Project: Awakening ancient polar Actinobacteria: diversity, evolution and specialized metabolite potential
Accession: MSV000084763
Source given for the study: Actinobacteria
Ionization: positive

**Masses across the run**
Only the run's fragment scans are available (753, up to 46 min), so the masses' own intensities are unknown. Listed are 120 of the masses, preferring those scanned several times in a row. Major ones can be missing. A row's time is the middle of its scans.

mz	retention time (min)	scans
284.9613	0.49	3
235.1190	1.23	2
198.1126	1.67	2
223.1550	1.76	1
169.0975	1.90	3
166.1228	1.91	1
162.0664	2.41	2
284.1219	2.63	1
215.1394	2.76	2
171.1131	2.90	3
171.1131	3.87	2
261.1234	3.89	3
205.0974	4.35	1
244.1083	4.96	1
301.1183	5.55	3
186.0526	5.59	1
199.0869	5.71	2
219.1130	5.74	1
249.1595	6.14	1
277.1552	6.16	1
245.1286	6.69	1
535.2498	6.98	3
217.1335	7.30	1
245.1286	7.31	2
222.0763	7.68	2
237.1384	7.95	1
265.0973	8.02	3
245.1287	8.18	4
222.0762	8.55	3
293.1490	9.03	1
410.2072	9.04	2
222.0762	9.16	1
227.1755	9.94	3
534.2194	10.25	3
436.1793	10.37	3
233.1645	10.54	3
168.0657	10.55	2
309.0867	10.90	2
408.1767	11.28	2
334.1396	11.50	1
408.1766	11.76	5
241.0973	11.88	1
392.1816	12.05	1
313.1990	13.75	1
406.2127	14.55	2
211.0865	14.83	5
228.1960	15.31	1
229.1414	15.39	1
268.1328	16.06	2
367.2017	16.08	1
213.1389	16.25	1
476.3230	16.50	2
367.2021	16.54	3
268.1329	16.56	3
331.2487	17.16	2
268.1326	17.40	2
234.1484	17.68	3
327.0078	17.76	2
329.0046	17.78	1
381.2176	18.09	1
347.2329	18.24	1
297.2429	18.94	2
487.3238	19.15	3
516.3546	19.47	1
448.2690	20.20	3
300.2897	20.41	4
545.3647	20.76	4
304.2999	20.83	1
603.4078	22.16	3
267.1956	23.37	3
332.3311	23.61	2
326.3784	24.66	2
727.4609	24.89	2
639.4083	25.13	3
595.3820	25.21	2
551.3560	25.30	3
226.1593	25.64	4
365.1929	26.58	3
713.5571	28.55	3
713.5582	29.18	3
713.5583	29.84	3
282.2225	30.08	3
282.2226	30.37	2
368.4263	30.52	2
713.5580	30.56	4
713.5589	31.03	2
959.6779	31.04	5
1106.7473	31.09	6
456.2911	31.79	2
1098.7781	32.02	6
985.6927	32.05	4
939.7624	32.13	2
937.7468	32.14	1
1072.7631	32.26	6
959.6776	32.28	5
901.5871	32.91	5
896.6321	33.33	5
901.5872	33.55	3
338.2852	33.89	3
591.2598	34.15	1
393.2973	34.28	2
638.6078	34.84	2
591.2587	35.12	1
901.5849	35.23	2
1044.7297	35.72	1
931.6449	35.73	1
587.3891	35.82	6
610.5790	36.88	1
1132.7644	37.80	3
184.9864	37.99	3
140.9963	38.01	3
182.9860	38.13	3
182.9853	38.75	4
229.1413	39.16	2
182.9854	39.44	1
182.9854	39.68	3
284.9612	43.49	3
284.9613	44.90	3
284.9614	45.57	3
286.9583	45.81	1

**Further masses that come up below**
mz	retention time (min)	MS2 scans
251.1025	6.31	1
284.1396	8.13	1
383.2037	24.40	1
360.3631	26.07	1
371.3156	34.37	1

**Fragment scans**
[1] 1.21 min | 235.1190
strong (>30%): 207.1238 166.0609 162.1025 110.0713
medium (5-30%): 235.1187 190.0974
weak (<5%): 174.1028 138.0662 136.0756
Level 3: C11H14N4O2 | [M+H]+ | Cyclo(his-pro) or isomer | O=C1NC(Cc2cnc[nH]2)C(=O)N2CCCC12. Class: Organic acids and derivatives > Carboxylic acids and derivatives.
Fragment ions:
  110.0713: C5H8N3+
  138.0662: C6H8N3O+ (C5H7NO lost)
  162.1025: C9H12N3+ (C2H3NO2 lost)
  166.0609: C7H8N3O2+ (C4H7N lost)
  190.0974: C10H12N3O+ (CH3NO lost)
  207.1238: C10H15N4O+ (CO lost)
  235.1187: precursor

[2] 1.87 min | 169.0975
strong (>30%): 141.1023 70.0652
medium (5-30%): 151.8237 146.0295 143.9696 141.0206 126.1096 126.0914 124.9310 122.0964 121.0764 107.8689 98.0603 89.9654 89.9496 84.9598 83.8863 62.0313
Ion C8H13N2O2+, likely [M+H]+ of C8H12N2O2; structure open.
Chance of each structure for C8H12N2O2 [M+H]+:
  Cyclo(-Ala-Pro), CC1N=C(O)C2CCCN2C1=O, p=35%
  3-methyl-6-prop-2-enylpiperazine-2,5-dione, C=CCC1NC(=O)C(C)NC1=O, p=3%
  something else, p=62%
Fragment ions:
  70.0652: C4H8N+ (C4H5NO2 lost)
  98.0603: C5H8NO+ (C3H5NO lost)
  121.0764: C7H9N2+ (CH4O2 lost)
  126.0914: C7H12NO+ (HNCO lost)
  141.1023: C7H13N2O+ (CO lost)

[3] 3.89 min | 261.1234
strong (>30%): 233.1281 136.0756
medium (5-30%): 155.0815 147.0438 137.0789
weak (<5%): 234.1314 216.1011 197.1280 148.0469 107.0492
Likely cyclo(tyrosyl-prolyl), O=C1NC(Cc2ccc(O)cc2)C(=O)N2CCCC12 or a close isomer (C14H16N2O3, [M+H]+). Likely class: Carboxylic acids and derivatives.
Fragment ions:
  136.0756: C8H10NO+
  147.0438: C9H7O2+
  155.0815: C7H11N2O2+
  233.1281: C13H17N2O2+ (CO lost)

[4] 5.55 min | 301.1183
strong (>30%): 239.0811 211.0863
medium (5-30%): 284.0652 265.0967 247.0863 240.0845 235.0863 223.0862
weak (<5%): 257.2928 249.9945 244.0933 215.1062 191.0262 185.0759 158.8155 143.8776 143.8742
[M+H]+ of C16H16N2O4; best candidate, uncertain: 3,4,5-trihydroxy-1-(9H-pyrido[3,4-b]indol-1-yl)pentan-1-one, O=C(CC(O)C(O)CO)c1nccc2c1[nH]c1ccccc12. Likely class: Harmala alkaloids.
Chance of each structure for C16H16N2O4 [M+H]+:
  3,4,5-trihydroxy-1-(9H-pyrido[3,4-b]indol-1-yl)pentan-1-one, O=C(CC(O)C(O)CO)c1nccc2c1[nH]c1ccccc12, p=54%
  3,4,5-trihydroxy-2-(9H-pyrido[3,4-b]indol-1-yl)pentanal, O=CC(c1nccc2c1[nH]c1ccccc12)C(O)C(O)CO, p=8%
  something else, p=38%
Fragment ions:
  211.0863: C13H11N2O+ (C3H6O3 lost)
  223.0862: C14H11N2O+ (C2H6O3 lost)
  235.0863: C15H11N2O+
  239.0811: C14H11N2O2+ (C2H6O2 lost)
  247.0863: C16H11N2O+ (3 H2O lost)
  265.0967: C16H13N2O2+ (2 H2O lost)

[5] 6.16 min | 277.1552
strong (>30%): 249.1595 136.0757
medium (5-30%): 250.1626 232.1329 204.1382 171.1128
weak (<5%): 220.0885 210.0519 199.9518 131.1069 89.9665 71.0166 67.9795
[M+H]+ of C15H20N2O3; a weak lead is Cyclo(Tyr-Leu), CC(C)CC1NC(=O)C(Cc2ccc(O)cc2)NC1=O or something close to it. Likely class: Carboxylic acids and derivatives.
Chance of each structure:
  Cyclo(Tyr-Leu), CC(C)CC1NC(=O)C(Cc2ccc(O)cc2)NC1=O as [M+H]+, p=39%
  CCC(C)C1NC(=O)C(Cc2ccc(O)cc2)NC1=O as [M+H]+, p=20%
  H-Leu-Tyr-OH, CC(C)CC(N)C(=O)NC(Cc1ccc(O)cc1)C(=O)O as [M+H-H2O]+, p=4%
  H-Tyr-Leu-OH, CC(C)CC(NC(=O)C(N)Cc1ccc(O)cc1)C(=O)O as [M+H-H2O]+, p=3%
  something else, p=34%
Fragment ions:
  136.0757: C8H10NO+
  171.1128: C8H15N2O2+
  204.1382: C13H18NO+ (C2H3NO2 lost)
  232.1329: C14H18NO2+ (CH3NO lost)
  249.1595: C14H21N2O2+ (CO lost)

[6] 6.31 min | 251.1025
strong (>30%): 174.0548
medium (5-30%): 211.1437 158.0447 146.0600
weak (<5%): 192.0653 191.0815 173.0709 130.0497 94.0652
Likely 2-acetamido-4-(2-aminophenyl)-4-oxobutanoic acid, CC(=O)NC(CC(=O)c1ccccc1N)C(=O)O (C12H14N2O4, [M+H]+). Likely class: Organooxygen compounds.
Chance of each structure for C12H14N2O4 [M+H]+:
  2-acetamido-4-(2-aminophenyl)-4-oxobutanoic acid, CC(=O)NC(CC(=O)c1ccccc1N)C(=O)O, p=72%
  something else, p=28%
Fragment ions:
  146.0600: C9H8NO+
  158.0447: C6H8NO4+ (*C(=O)CC(NC(C)=O)C(=O)O)
  174.0548: C10H8NO2+ (C2H7NO2 lost)

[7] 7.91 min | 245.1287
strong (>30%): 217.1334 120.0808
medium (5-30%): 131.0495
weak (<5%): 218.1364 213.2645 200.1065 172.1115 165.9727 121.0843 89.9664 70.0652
cyclo(L-Phe-D-Pro), O=C1NC(Cc2ccccc2)C(=O)N2CCCC12 or a close isomer (C14H16N2O2, [M+H]+). Likely class: Carboxylic acids and derivatives.
Fragment ions:
  120.0808: C8H10N+
  131.0495: C9H7O+
  217.1334: C13H17N2O+ (CO lost)

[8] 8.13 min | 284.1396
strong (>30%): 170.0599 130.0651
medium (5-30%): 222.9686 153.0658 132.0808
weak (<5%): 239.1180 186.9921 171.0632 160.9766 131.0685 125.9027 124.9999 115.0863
[M+H]+ of C16H17N3O2. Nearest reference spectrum cyclo(L-Trp-L-Pro), O=C1NC(Cc2c[nH]c3ccccc23)C(=O)N2CCCC12; the fit is partial, so an isomer is as likely. (Organic acids and derivatives / Carboxylic acids and derivatives).
Fragment ions:
  115.0863: C5H11N2O+
  130.0651: C9H8N+
  132.0808: C9H10N+
  153.0658: C7H9N2O2+
  170.0599: C11H8NO+
  239.1180: C15H15N2O+ (CH3NO lost)

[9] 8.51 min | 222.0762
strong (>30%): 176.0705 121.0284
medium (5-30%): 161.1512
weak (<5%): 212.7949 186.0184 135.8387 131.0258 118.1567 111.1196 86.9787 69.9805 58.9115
Ion C11H12NO4+, likely [M+H]+ of C11H11NO4; structure open. This scan alone may not settle the call.
Chance of each structure for C11H11NO4 [M+H]+:
  Vulnibactin 2, CC1OC(c2ccccc2O)=NC1C(=O)O, p=28%
  CC1(C(=O)O)COC(c2ccccc2O)=N1, p=17%
  something else, p=55%
Fragment ions:
  121.0284: C7H5O2+
  176.0705: C10H10NO2+ (CH2O2 lost)

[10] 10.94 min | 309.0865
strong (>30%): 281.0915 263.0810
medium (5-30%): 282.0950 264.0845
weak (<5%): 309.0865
Likely Flazin, O=C(O)c1cc2c([nH]c3ccccc32)c(-c2ccc(CO)o2)n1 (C17H12N2O4, [M+H]+).
Chance of each structure for C17H12N2O4 [M+H]+:
  Flazin, O=C(O)c1cc2c([nH]c3ccccc32)c(-c2ccc(CO)o2)n1, p=76%
  something else, p=24%
Fragment ions:
  263.0810: C16H11N2O2+ (CH2O2 lost)
  281.0915: C16H13N2O3+ (CO lost)
  309.0865: precursor

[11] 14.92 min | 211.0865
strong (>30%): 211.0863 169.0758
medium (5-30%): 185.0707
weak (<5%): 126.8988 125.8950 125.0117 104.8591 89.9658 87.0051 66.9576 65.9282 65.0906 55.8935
[M+H]+ of C13H10N2O; best candidate, uncertain: 1-acetyl beta carboline, CC(=O)c1nccc2c1[nH]c1ccccc12. This scan alone may not settle the call.
Chance of each structure for C13H10N2O [M+H]+:
  1-acetyl beta carboline, CC(=O)c1nccc2c1[nH]c1ccccc12, p=55%
  1-(1H-perimidin-2-yl)ethanone, CC(=O)C1=Nc2cccc3cccc(c23)N1, p=9%
  1-(9H-pyrido[3,4-b]indol-4-yl)ethanone, CC(=O)c1cncc2[nH]c3ccccc3c12, p=3%
  1-(9H-pyrido[3,4-b]indol-3-yl)ethanone, CC(=O)c1cc2c(cn1)[nH]c1ccccc12, p=3%
  something else, p=30%
Fragment ions:
  169.0758: C11H9N2+ (C2H2O lost)
  185.0707: C11H9N2O+ (C2H2 lost)
  211.0863: precursor

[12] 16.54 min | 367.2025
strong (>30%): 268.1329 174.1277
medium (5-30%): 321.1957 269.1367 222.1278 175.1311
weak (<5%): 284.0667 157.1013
Ion C22H27N2O3+, likely [M+H]+ of C22H26N2O3; structure open. Likely class: Carboxylic acids and derivatives.
Chance of each structure for C22H26N2O3 [M+H]+:
  O=C(O)C(Cc1ccccc1)NC(Cc1ccccc1)C(=O)N1CCCC1 (in silico), p=11%
  CC(C)C(N)C(=O)N1Cc2ccccc2CC1C(=O)OCc1ccccc1, p=5%
  something else, p=84%
Fragment ions:
  174.1277: C12H16N+
  222.1278: C16H16N+
  268.1329: C17H18NO2+ (C5H9NO lost)
  321.1957: C21H25N2O+ (CH2O2 lost)

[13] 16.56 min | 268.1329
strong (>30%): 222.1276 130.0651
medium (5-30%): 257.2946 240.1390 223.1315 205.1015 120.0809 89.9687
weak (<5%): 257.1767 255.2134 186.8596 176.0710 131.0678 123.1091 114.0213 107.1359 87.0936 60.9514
Ion C17H18NO2+, likely [M+H]+ of C17H17NO2; structure open.
Chance of each structure for C17H17NO2 [M+H]+:
  2-(1,3-dihydroisoindol-2-yl)-3-phenylpropanoic acid, O=C(O)C(Cc1ccccc1)N1Cc2ccccc2C1, p=17%
  1-benzyl-1,2,3,4-tetrahydroisoquinoline-3-carboxylic acid, O=C(O)C1Cc2ccccc2C(Cc2ccccc2)N1, p=6%
  O=C(O)C(Cc1ccccc1)NC=Cc1ccccc1 (in silico), p=3%
  something else, p=74%
Fragment ions:
  120.0809: C8H10N+
  130.0651: C9H8N+
  176.0710: C10H10NO2+ (C7H8 lost)
  205.1015: C16H13+ (CH5NO2 lost)
  222.1276: C16H16N+ (CH2O2 lost)
  240.1390: C16H18NO+ (CO lost)

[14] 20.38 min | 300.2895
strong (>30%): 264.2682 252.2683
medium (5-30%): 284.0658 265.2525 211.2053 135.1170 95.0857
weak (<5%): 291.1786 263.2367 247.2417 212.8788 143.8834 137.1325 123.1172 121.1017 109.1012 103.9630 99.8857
Ion C18H38NO2+, likely [M+H]+ of C18H37NO2; structure open.
Fragment ions:
  95.0857: C7H11+
  109.1012: C8H13+
  121.1017: C9H13+
  123.1172: C9H15+
  135.1170: C10H15+
  211.2053: C14H27O+ (C4H11NO lost)
  247.2417: C18H31+ (2 H2O + NH3 lost)
  252.2683: C17H34N+ (CH4O2 lost)
  264.2682: C18H34N+ (2 H2O lost)
  265.2525: C18H33O+ (H2O + NH3 lost)

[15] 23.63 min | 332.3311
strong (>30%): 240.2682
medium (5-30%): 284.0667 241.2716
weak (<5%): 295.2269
Likely Benzyl-dimethyl-tetradecylammonium, CCCCCCCCCCCCCC[N+](C)(C)Cc1ccccc1 or a close isomer (C23H42N, [M]+). Likely class: Benzene and substituted derivatives. This scan alone may not settle the call.
Fragment ions:
  240.2682: C16H34N+ (C7H8 lost)

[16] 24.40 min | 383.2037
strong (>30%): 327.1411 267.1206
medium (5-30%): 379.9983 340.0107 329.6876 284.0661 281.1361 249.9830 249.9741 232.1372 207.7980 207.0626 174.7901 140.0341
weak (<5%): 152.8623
[M+Na]+ of C18H32O7; best candidate, uncertain: Tributyl citrate, CCCCOC(=O)CC(O)(CC(=O)OCCCC)C(=O)OCCCC. This scan alone may not settle the call.
Chance of each structure for C18H32O7 [M+Na]+:
  Tributyl citrate, CCCCOC(=O)CC(O)(CC(=O)OCCCC)C(=O)OCCCC, p=54%
  C#CCOCCOCCOCCOCCOCCC(=O)OC(C)(C)C, p=4%
  tris(2-methylpropyl) 2-hydroxypropane-1,2,3-tricarboxylate, CC(C)COC(=O)CC(O)(CC(=O)OCC(C)C)C(=O)OCC(C)C, p=3%
  something else, p=39%
Fragment ions:
  207.0626: C9H12NaO4+
  267.1206: C12H20NaO5+
  281.1361: C13H22NaO5+
  327.1411: C14H24NaO7+ (C4H8 lost)

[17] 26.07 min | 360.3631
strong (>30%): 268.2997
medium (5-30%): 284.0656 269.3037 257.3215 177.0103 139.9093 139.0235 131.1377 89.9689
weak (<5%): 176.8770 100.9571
[M]+ of C25H46N; a weak lead is Cetalkonium, CCCCCCCCCCCCCCCC[N+](C)(C)Cc1ccccc1 or something close to it. Likely class: Benzene and substituted derivatives.
Fragment ions:
  268.2997: C18H38N+ (C7H8 lost)

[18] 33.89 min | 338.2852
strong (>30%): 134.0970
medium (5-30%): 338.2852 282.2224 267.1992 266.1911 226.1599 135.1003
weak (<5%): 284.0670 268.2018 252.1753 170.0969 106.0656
Likely CC(C)(C)CC(C)(C)c1ccc(Nc2ccc(C(C)(C)C)cc2)cc1 (C24H35N, [M+H]+). Likely class: Benzene and substituted derivatives.
Chance of each structure for C24H35N [M+H]+:
  CC(C)(C)CC(C)(C)c1ccc(Nc2ccc(C(C)(C)C)cc2)cc1, p=75%
  something else, p=25%
Fragment ions:
  106.0656: C7H8N+
  134.0970: C9H12N+
  226.1599: C16H20N+ (*c1ccc(Nc2ccc(C(C)(C)C)cc2)cc1)
  252.1753: C18H22N+ (C6H14 lost)
  266.1911: C19H24N+ (*C(C)(C)c1ccc(Nc2ccc(C(C)(C)C)cc2)cc1)
  267.1992: C19H25N+•
  282.2224: C20H28N+ (C4H8 lost)
  338.2852: precursor

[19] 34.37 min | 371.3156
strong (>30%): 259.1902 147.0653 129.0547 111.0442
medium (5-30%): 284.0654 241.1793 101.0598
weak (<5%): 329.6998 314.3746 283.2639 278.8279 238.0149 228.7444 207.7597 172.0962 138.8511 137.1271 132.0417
C22H42O4, [M+H]+: Di(2-ethylhexyl) adipate or an isomer (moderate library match). CCCCC(CC)COC(=O)CCCCC(=O)OCC(CC)CCCC. (Lipids and lipid-like molecules > Fatty Acyls).
Fragment ions:
  101.0598: C5H9O2+
  111.0442: C6H7O2+
  129.0547: C6H9O3+
  147.0653: C6H11O4+
  259.1902: C14H27O4+

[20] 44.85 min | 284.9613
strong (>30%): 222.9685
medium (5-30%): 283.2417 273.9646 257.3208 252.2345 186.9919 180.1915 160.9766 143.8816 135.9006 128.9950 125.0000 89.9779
[M+H]+ of C6H12Cl3O4P; best candidate, uncertain: Tris(2-chloroethyl) phosphate, O=P(OCCCl)(OCCCl)OCCCl.
Chance of each structure for C6H12Cl3O4P [M+H]+:
  Tris(2-chloroethyl) phosphate, O=P(OCCCl)(OCCCl)OCCCl, p=67%
  something else, p=33%
Fragment ions:
  222.9685: C4H10Cl2O4P+ (C2H3Cl lost)

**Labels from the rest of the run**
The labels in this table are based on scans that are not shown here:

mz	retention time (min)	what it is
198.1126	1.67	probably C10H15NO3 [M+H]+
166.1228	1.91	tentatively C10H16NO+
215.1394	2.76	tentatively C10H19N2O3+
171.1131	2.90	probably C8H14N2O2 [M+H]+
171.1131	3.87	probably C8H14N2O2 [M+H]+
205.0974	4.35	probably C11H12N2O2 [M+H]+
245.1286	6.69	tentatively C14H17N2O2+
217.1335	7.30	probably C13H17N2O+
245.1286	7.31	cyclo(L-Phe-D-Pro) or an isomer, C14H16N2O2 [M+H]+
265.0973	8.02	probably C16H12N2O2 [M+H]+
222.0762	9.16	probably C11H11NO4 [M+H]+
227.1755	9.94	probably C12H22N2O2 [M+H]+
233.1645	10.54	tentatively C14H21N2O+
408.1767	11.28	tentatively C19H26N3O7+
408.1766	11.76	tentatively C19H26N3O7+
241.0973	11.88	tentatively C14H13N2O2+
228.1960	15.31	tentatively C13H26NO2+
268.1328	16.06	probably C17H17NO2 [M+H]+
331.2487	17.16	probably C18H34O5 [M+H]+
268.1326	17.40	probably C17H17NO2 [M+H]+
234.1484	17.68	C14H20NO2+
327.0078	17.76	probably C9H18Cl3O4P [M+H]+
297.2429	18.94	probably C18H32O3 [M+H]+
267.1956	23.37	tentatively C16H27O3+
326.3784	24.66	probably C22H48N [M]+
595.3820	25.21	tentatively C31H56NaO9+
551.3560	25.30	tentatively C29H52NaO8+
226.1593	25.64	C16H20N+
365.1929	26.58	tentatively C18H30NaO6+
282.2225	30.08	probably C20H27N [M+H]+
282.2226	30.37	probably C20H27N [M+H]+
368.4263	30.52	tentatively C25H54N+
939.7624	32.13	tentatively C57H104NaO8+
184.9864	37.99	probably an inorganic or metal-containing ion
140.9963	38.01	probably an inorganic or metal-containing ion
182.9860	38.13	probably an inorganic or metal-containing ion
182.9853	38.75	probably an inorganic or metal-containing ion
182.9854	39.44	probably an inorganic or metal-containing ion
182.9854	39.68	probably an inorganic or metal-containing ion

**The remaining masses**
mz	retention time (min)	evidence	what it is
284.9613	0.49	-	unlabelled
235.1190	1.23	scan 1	tentatively Cyclo(his-pro) or an isomer, C11H14N4O2 [M+H]+
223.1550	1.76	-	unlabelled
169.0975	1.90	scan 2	probably C8H12N2O2 [M+H]+
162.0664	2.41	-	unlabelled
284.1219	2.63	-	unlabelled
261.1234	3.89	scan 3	likely cyclo(tyrosyl-prolyl) or an isomer, C14H16N2O3 [M+H]+
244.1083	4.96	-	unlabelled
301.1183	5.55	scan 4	tentatively 3,4,5-trihydroxy-1-(9H-pyrido[3,4-b]indol-1-yl)pentan-1-one, C16H16N2O4 [M+H]+
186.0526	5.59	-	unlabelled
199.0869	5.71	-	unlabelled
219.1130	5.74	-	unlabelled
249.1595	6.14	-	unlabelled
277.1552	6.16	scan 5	tentatively Cyclo(Tyr-Leu) or an isomer, C15H20N2O3 [M+H]+
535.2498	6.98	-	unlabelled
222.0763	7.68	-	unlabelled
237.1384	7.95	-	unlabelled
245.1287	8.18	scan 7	cyclo(L-Phe-D-Pro) or an isomer, C14H16N2O2 [M+H]+
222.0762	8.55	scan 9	probably C11H11NO4 [M+H]+
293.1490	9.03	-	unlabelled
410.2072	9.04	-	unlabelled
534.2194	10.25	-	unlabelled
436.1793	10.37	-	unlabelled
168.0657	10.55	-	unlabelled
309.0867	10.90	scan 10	likely Flazin, C17H12N2O4 [M+H]+
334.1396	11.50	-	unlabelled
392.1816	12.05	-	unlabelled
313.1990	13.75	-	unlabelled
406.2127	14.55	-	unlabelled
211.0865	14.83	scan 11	tentatively 1-acetyl beta carboline, C13H10N2O [M+H]+
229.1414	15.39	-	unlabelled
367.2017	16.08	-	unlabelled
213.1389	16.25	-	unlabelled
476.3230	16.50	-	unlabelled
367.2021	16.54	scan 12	probably C22H26N2O3 [M+H]+
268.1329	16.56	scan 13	probably C17H17NO2 [M+H]+
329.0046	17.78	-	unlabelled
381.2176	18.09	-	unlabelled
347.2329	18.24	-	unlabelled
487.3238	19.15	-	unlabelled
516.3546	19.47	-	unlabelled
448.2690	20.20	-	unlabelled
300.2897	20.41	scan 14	probably C18H37NO2 [M+H]+
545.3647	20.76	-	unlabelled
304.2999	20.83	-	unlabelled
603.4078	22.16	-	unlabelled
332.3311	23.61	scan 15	likely Benzyl-dimethyl-tetradecylammonium or an isomer, C23H42N [M]+, usually a lab contaminant
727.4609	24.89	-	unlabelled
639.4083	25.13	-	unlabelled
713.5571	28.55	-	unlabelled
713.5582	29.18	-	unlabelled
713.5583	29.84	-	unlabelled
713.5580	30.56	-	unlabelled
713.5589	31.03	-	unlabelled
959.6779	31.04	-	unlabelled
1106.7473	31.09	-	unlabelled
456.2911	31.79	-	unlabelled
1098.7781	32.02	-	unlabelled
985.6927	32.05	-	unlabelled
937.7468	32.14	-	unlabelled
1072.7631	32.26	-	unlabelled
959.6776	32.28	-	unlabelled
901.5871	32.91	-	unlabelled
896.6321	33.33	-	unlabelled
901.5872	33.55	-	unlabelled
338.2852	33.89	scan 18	likely CC(C)(C)CC(C)(C)c1ccc(Nc2ccc(C(C)(C)C)cc2)cc1, C24H35N [M+H]+, usually a lab contaminant
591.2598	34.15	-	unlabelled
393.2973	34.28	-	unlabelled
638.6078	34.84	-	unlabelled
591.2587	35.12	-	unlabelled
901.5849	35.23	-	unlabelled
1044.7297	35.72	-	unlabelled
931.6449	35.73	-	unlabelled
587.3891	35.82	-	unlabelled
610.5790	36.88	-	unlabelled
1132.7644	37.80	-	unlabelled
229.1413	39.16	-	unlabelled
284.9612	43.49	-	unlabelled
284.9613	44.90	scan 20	tentatively Tris(2-chloroethyl) phosphate, C6H12Cl3O4P [M+H]+, usually a lab contaminant
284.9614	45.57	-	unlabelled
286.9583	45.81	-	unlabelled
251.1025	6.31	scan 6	likely 2-acetamido-4-(2-aminophenyl)-4-oxobutanoic acid, C12H14N2O4 [M+H]+
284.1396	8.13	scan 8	tentatively cyclo(L-Trp-L-Pro) or an isomer, C16H17N3O2 [M+H]+
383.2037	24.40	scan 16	tentatively Tributyl citrate, C18H32O7 [M+Na]+, usually a lab contaminant
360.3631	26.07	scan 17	tentatively Cetalkonium or an isomer, C25H46N [M]+, usually a lab contaminant
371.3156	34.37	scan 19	tentatively Di(2-ethylhexyl) adipate or an isomer, C22H42O4 [M+H]+, usually a lab contaminant

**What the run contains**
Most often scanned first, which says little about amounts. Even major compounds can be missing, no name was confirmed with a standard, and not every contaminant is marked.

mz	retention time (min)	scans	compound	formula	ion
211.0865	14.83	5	tentatively 1-acetyl beta carboline	C13H10N2O	[M+H]+
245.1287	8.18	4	cyclo(L-Phe-D-Pro) or an isomer	C14H16N2O2	[M+H]+
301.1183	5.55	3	tentatively 3,4,5-trihydroxy-1-(9H-pyrido[3,4-b]indol-1-yl)pentan-1-one	C16H16N2O4	[M+H]+
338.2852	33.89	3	likely CC(C)(C)CC(C)(C)c1ccc(Nc2ccc(C(C)(C)C)cc2)cc1, usually a lab contaminant	C24H35N	[M+H]+
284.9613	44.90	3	tentatively Tris(2-chloroethyl) phosphate, usually a lab contaminant	C6H12Cl3O4P	[M+H]+
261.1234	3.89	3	likely cyclo(tyrosyl-prolyl) or an isomer	C14H16N2O3	[M+H]+
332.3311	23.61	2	likely Benzyl-dimethyl-tetradecylammonium or an isomer, usually a lab contaminant	C23H42N	[M]+
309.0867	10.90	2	likely Flazin	C17H12N2O4	[M+H]+
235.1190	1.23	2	tentatively Cyclo(his-pro) or an isomer	C11H14N4O2	[M+H]+
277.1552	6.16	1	tentatively Cyclo(Tyr-Leu) or an isomer	C15H20N2O3	[M+H]+
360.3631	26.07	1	tentatively Cetalkonium or an isomer, usually a lab contaminant	C25H46N	[M]+
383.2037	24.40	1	tentatively Tributyl citrate, usually a lab contaminant	C18H32O7	[M+Na]+
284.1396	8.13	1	tentatively cyclo(L-Trp-L-Pro) or an isomer	C16H17N3O2	[M+H]+
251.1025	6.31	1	likely 2-acetamido-4-(2-aminophenyl)-4-oxobutanoic acid	C12H14N2O4	[M+H]+
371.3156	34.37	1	tentatively Di(2-ethylhexyl) adipate or an isomer, usually a lab contaminant	C22H42O4	[M+H]+